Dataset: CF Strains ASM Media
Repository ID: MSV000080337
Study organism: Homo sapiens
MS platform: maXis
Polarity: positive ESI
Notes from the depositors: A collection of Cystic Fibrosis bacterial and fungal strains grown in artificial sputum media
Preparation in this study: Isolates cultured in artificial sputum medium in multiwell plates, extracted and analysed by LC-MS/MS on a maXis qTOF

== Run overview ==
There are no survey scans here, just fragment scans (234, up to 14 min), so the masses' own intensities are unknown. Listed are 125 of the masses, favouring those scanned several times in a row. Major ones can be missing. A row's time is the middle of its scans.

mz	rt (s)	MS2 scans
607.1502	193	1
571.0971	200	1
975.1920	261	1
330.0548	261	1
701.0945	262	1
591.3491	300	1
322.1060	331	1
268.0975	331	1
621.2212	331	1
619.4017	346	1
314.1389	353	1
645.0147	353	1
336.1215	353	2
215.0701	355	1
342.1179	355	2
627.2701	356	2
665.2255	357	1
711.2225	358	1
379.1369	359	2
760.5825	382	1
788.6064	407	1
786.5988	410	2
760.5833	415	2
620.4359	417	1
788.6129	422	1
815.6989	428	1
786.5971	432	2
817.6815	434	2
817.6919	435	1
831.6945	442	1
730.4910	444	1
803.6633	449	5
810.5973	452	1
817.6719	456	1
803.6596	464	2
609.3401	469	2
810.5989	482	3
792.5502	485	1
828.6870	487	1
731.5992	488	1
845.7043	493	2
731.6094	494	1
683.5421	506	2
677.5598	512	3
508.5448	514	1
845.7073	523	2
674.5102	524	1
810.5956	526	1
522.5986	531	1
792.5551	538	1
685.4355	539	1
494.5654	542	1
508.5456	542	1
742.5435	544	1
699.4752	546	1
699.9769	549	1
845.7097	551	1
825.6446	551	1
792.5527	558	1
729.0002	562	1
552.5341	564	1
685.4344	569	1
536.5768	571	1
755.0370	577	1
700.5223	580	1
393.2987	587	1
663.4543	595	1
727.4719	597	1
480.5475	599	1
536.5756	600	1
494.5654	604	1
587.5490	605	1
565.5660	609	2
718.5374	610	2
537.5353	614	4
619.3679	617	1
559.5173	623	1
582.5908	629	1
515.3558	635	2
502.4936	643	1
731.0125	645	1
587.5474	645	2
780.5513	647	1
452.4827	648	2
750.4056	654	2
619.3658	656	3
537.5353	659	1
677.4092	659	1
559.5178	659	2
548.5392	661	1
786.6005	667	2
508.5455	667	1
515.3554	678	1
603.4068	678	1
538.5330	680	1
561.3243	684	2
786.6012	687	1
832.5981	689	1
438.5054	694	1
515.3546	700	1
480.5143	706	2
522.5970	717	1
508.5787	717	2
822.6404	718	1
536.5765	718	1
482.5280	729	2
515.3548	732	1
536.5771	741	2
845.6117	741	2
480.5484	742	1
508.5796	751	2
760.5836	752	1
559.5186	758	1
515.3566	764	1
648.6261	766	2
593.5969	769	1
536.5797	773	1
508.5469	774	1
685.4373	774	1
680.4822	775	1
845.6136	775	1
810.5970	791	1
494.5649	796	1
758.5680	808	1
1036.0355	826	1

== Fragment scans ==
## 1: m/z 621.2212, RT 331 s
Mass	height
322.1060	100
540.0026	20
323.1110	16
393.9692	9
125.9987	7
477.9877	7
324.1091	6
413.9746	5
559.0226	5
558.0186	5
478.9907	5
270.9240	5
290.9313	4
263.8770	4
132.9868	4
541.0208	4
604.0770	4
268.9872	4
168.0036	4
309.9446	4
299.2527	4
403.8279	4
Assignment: Ion C34H34N2NaO8+, likely [2M+Na]+ of C17H17NO4; structure open. Another ion of the same compound would help confirm this.
Fragment ions:
132.9868 C2HN2O5+

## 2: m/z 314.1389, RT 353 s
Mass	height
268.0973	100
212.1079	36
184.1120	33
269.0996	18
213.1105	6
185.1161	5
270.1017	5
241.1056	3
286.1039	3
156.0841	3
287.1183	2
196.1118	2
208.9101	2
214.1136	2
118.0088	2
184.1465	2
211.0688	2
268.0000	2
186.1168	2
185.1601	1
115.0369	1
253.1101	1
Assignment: [M+H]+ of C18H19NO4, probably Coumarin 314, CCOC(=O)c1cc2cc3c4c(c2oc1=O)CCCN4CCC3.
Structure candidates for C18H19NO4 [M+H]+, most likely first:
Coumarin 314, CCOC(=O)c1cc2cc3c4c(c2oc1=O)CCCN4CCC3: 0.86
other: 0.14
Fragment ions:
184.1120 C13H14N+
212.1079 C14H14NO+
268.0973 C16H14NO3+ (loss of C2H6O)

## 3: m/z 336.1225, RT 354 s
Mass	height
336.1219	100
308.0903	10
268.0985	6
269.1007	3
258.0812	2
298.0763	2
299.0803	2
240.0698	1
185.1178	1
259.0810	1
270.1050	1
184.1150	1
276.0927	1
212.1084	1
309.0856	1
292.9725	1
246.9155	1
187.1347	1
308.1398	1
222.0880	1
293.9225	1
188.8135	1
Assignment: Elutes with scan 2, and together they fit one molecule, C18H19NO4, as [M+H]+ there and [M+Na]+ here. [M+Na]+ of C18H19NO4, probably Coumarin 314, CCOC(=O)c1cc2cc3c4c(c2oc1=O)CCCN4CCC3. Class: Coumarins and derivatives. Another ion of the same compound would help confirm this.
Fragment ions:
212.1084 C14H14NO+
222.0880 C13H13NNaO+
268.0985 C16H14NO3+ (*C(=O)c1cc2cc3c4c(c2oc1=O)CCCN4CCC3)
308.0903 C16H15NNaO4+ (loss of C2H4)
336.1219 precursor

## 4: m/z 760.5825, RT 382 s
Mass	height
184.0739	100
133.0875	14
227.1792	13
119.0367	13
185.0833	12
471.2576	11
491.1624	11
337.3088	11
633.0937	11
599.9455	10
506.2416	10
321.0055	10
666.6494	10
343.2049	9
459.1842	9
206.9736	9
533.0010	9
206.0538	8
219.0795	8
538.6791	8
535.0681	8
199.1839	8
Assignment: Fragments are those of a phosphatidylcholine. Mass fits PC 34:1, C42H82NO8P, as [M+H]+.
Fragment ions:
184.0739 C5H15NO4P+
227.1792 C17H23+
337.3088 C22H41O2+

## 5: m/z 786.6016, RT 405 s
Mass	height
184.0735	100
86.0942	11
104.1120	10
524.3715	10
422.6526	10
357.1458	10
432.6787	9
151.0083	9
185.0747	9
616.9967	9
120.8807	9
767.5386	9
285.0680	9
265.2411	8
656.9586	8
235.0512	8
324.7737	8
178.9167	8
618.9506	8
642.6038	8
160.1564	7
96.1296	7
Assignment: [M+H]+ of PC 36:2, C44H84NO8P (rule-based lipid annotation).
Fragment ions:
184.0735 C5H15NO4P+
235.0512 C12H12O3P+
524.3715 C26H55NO7P+
642.6038 C39H80NO5+

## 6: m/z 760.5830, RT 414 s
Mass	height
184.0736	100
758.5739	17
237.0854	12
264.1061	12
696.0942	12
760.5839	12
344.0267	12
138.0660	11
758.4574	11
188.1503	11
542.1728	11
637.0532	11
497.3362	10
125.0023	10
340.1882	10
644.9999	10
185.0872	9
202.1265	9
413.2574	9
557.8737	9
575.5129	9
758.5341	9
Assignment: PC 34:1, C42H82NO8P, [M+H]+; phosphatidylcholine by its class-specific fragments. Sum composition; the individual chains are not resolved.
Fragment ions:
184.0736 C5H15NO4P+
760.5839 precursor

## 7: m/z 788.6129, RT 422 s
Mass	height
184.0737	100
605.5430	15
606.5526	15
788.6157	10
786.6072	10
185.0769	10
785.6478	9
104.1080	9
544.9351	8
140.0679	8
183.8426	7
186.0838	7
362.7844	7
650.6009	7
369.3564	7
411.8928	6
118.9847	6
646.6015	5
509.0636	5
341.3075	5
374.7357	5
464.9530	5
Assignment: phosphatidylcholine; PC 36:1; C44H86NO8P; [M+H]+.
Fragment ions:
104.1080 C5H14NO+
184.0737 C5H15NO4P+
788.6157 precursor

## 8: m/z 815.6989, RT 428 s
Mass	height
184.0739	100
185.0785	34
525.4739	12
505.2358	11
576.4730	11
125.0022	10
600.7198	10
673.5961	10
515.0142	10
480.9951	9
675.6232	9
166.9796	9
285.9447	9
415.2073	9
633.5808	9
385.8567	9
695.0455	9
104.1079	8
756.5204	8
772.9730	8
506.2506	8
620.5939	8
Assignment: Level 3: SM 42:1;O2 | C47H95N2O6P | [M+H]+.
Fragment ions:
104.1079 C5H14NO+
184.0739 C5H15NO4P+
576.4730 C32H67NO5P+
673.5961 C39H82N2O4P+

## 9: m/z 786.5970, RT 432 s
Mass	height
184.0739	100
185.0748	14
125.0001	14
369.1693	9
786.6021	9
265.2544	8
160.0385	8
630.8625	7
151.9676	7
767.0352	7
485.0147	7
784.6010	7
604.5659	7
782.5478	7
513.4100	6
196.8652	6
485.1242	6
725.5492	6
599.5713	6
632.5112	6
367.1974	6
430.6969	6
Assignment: phosphatidylcholine; PC 36:2; C44H84NO8P; [M+H]+.
Fragment ions:
125.0001 C2H6O4P+
160.0385 C9H6NO2+
184.0739 C5H15NO4P+
265.2544 C18H33O+
513.4100 C30H58O4P+
604.5659 C39H74NO3+
725.5492 C42H78O7P+ (loss of C2H7NO)
786.6021 precursor

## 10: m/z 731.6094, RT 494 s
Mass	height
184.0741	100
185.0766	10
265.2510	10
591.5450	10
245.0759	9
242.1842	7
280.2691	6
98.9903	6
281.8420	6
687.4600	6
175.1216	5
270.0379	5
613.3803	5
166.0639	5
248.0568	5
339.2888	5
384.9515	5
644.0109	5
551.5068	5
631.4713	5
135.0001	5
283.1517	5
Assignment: Level 3: SM 36:1;O2 | C41H83N2O6P | [M+H]+.
Fragment ions:
175.1216 C11H15N2+
184.0741 C5H15NO4P+
265.2510 C18H33O+
339.2888 C21H39O3+

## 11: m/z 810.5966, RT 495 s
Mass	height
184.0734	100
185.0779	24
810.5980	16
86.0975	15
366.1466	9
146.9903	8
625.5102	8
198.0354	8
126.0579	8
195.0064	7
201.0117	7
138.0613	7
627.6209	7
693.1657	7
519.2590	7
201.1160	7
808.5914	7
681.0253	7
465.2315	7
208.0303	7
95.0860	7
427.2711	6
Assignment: Lipid: PC 38:4 (C46H84NO8P, [M+H]+). Only the total of carbons and double bonds is known.
Fragment ions:
86.0975 C5H12N+
95.0860 C7H11+
184.0734 C5H15NO4P+

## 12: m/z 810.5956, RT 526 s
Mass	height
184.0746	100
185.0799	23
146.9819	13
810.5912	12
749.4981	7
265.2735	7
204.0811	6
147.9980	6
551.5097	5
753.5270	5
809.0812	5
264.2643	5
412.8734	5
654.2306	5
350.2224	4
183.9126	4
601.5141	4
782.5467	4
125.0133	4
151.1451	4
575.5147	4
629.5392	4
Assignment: Likely the lipid PC 38:4 (C46H84NO8P, [M+H]+).
Fragment ions:
204.0811 C15H10N+
575.5147 C34H72O4P+

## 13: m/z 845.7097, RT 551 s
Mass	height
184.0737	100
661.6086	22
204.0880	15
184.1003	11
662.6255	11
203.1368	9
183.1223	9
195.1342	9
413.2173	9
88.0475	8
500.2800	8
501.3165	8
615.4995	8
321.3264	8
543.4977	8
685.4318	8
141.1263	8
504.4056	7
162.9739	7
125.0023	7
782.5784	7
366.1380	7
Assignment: Likely the lipid PC O-40:2 (C48H94NO7P, [M+NH4]+).
Fragment ions:
141.1263 C9H17O+
184.0737 C5H15NO4P+
195.1342 C7H19N2O4+
321.3264 C21H41N2+

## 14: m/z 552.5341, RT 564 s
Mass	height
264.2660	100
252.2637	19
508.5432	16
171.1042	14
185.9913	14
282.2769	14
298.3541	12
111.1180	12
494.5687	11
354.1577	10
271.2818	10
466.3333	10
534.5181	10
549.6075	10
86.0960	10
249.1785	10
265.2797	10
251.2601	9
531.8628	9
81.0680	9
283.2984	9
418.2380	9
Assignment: Lipid: Cer 18:1;O2/17:0 (C35H69NO3, [M+H]+).
Fragment ions:
111.1180 C8H15+
282.2769 C18H36NO+
283.2984 C19H39O+
508.5432 C34H70NO+ (loss of CO2)

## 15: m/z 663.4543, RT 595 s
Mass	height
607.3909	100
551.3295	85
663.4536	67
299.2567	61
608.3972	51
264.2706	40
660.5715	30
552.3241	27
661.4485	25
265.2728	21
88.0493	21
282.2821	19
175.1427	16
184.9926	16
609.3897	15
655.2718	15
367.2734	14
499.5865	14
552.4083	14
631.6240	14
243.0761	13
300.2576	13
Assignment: Ion C42H64O4P+, likely [M+H]+ of C42H63O4P; structure open.

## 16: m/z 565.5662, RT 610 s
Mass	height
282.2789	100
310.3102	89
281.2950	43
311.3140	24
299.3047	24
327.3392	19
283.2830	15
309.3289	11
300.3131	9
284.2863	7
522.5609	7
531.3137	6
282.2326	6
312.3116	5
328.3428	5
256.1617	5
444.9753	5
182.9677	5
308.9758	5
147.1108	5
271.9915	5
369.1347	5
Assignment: Likely N-[2-(hexadecanoylamino)ethyl]octadecanamide, CCCCCCCCCCCCCCCCCC(=O)NCCNC(=O)CCCCCCCCCCCCCCC or a close isomer (C36H72N2O2, [M+H]+). Class: Fatty Acyls.
Fragment ions:
281.2950 C18H37N2+
282.2789 C18H36NO+
299.3047 C18H39N2O+
309.3289 C20H41N2+
310.3102 C20H40NO+
327.3392 C20H43N2O+
522.5609 C35H72NO+ (loss of HNCO)

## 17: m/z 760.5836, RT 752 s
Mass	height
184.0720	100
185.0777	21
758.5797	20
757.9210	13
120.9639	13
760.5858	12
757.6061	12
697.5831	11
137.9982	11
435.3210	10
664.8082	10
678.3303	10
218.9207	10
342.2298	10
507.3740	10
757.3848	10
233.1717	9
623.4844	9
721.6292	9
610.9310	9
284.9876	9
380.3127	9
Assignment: Likely the lipid PC 34:1 (C42H82NO8P, [M+H]+).

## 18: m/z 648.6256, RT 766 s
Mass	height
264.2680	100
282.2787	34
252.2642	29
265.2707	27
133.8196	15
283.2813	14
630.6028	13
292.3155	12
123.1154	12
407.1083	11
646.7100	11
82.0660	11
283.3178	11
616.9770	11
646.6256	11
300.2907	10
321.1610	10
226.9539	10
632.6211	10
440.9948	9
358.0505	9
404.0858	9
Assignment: Fragments are those of a ceramide. Mass fits Cer 18:1;O2/24:1, C42H81NO3, as [M+H]+.
Fragment ions:
82.0660 C5H8N+
264.2680 C18H34N+
282.2787 C18H36NO+
300.2907 C18H38NO2+

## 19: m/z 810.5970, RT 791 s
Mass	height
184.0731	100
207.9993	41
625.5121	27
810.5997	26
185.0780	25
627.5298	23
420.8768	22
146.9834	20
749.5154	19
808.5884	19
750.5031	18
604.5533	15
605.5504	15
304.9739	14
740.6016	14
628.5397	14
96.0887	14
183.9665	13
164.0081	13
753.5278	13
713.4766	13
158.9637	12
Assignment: Likely the lipid PC 38:4 (C46H84NO8P, [M+H]+).
Fragment ions:
146.9834 C4H4O4P+
184.0731 C5H15NO4P+
207.9993 C5H7NO6P+
605.5504 C39H73O4+
625.5121 C34H74O7P+
628.5397 C37H75NO4P+
810.5997 precursor

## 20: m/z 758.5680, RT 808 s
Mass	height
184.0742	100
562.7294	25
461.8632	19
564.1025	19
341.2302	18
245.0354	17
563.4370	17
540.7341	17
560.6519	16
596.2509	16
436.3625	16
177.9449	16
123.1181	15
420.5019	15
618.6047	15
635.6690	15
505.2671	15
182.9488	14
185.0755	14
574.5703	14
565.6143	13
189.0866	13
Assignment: Lipid: PC 34:2 (C42H80NO8P, [M+H]+). Sum composition; the individual chains are not resolved.
Fragment ions:
123.1181 C9H15+
245.0354 C13H10O3P+
341.2302 C19H33O5+

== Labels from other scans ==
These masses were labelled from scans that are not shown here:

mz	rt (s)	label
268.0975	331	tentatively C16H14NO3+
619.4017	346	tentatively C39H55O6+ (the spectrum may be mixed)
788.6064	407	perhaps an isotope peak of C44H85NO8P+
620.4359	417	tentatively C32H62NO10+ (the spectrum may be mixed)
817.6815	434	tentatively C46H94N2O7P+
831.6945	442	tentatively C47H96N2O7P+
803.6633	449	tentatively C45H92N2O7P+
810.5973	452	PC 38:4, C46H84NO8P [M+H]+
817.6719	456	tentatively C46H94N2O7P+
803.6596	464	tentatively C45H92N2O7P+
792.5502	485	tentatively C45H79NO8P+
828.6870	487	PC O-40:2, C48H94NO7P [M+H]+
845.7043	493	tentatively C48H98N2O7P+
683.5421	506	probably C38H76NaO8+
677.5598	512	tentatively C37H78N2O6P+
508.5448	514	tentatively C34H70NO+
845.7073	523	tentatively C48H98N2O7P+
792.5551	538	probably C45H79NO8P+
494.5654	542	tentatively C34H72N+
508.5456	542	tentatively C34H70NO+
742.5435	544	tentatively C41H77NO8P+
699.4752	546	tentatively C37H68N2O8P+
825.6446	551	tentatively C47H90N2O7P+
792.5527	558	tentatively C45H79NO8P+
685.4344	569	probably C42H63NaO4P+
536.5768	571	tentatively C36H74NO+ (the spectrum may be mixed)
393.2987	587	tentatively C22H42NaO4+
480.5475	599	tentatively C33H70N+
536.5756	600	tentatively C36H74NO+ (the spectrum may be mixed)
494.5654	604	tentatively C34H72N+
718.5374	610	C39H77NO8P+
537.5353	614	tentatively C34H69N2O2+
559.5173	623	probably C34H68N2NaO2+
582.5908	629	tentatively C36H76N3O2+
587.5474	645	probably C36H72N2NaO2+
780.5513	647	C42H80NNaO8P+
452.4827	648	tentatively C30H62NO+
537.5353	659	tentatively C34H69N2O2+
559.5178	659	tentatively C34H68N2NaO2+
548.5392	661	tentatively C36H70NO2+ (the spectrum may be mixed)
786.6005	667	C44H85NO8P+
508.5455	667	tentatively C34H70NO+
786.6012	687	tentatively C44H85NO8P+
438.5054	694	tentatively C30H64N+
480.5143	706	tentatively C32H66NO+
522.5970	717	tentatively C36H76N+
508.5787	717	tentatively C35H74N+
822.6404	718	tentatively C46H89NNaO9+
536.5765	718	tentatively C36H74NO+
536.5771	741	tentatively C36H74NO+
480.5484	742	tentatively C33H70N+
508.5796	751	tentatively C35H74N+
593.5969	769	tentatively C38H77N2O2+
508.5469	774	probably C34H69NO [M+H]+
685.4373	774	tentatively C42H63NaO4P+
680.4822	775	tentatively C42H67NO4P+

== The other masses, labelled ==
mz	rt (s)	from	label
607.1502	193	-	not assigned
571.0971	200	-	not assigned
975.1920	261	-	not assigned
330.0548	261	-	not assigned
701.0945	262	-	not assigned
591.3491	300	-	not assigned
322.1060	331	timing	probably [M+Na]+ of the molecule that gives 621.2212 (C17H17NO4)
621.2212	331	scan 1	probably C17H17NO4 [2M+Na]+
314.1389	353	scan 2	likely Coumarin 314, C18H19NO4 [M+H]+, usually a lab contaminant
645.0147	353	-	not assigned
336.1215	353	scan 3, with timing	probably [M+Na]+ of the molecule that gives 314.1389 (likely Coumarin 314), usually a lab contaminant
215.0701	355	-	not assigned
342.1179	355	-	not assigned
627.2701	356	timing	probably [2M+H]+ of the molecule that gives 314.1389 (likely Coumarin 314), usually a lab contaminant
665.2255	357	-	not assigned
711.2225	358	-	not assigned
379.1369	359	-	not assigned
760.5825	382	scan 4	PC 34:1, C42H82NO8P [M+H]+
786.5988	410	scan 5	PC 36:2, C44H84NO8P [M+H]+
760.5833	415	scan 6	PC 34:1, C42H82NO8P [M+H]+
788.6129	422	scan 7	PC 36:1, C44H86NO8P [M+H]+
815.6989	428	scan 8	SM 42:1;O2, C47H95N2O6P [M+H]+
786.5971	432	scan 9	PC 36:2, C44H84NO8P [M+H]+
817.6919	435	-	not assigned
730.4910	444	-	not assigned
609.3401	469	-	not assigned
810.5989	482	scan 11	PC 38:4, C46H84NO8P [M+H]+
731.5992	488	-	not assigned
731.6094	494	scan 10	SM 36:1;O2, C41H83N2O6P [M+H]+
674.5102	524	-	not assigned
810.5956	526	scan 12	likely PC 38:4, C46H84NO8P [M+H]+
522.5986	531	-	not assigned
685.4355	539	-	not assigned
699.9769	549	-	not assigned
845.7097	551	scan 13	likely PC O-40:2, C48H94NO7P [M+NH4]+
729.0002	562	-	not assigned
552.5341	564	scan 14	Cer 18:1;O2/17:0, C35H69NO3 [M+H]+
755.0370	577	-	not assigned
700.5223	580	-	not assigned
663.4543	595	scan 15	probably C42H63O4P [M+H]+
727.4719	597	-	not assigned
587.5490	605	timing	probably [M+Na]+ of the molecule that gives 565.5660 (likely N-[2-(hexadecanoylamino)ethyl]octadecanamide or an isomer), usually a lab contaminant
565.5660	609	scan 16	likely N-[2-(hexadecanoylamino)ethyl]octadecanamide or an isomer, C36H72N2O2 [M+H]+, usually a lab contaminant
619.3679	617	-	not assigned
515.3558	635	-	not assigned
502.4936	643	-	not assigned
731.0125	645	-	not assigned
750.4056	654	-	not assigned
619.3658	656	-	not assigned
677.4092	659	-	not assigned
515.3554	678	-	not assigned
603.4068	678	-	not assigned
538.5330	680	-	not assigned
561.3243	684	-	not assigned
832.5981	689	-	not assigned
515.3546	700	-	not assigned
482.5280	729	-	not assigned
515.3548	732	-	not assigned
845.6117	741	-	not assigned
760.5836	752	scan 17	likely PC 34:1, C42H82NO8P [M+H]+
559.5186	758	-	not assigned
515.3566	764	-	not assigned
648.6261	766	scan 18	Cer 18:1;O2/24:1, C42H81NO3 [M+H]+
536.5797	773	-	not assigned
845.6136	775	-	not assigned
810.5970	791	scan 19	likely PC 38:4, C46H84NO8P [M+H]+
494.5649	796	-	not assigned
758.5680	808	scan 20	PC 34:2, C42H80NO8P [M+H]+
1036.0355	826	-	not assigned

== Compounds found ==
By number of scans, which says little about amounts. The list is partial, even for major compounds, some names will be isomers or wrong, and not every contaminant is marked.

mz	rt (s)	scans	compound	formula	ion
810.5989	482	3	PC 38:4	C46H84NO8P	[M+H]+
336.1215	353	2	likely Coumarin 314, usually a lab contaminant	C18H19NO4	probably [M+Na]+
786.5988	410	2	PC 36:2	C44H84NO8P	[M+H]+
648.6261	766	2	Cer 18:1;O2/24:1	C42H81NO3	[M+H]+
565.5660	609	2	likely N-[2-(hexadecanoylamino)ethyl]octadecanamide or an isomer, usually a lab contaminant	C36H72N2O2	[M+H]+
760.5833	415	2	PC 34:1	C42H82NO8P	[M+H]+
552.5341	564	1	Cer 18:1;O2/17:0	C35H69NO3	[M+H]+
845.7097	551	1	likely PC O-40:2	C48H94NO7P	[M+NH4]+
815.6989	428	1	SM 42:1;O2	C47H95N2O6P	[M+H]+
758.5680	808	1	PC 34:2	C42H80NO8P	[M+H]+
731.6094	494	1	SM 36:1;O2	C41H83N2O6P	[M+H]+
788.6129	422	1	PC 36:1	C44H86NO8P	[M+H]+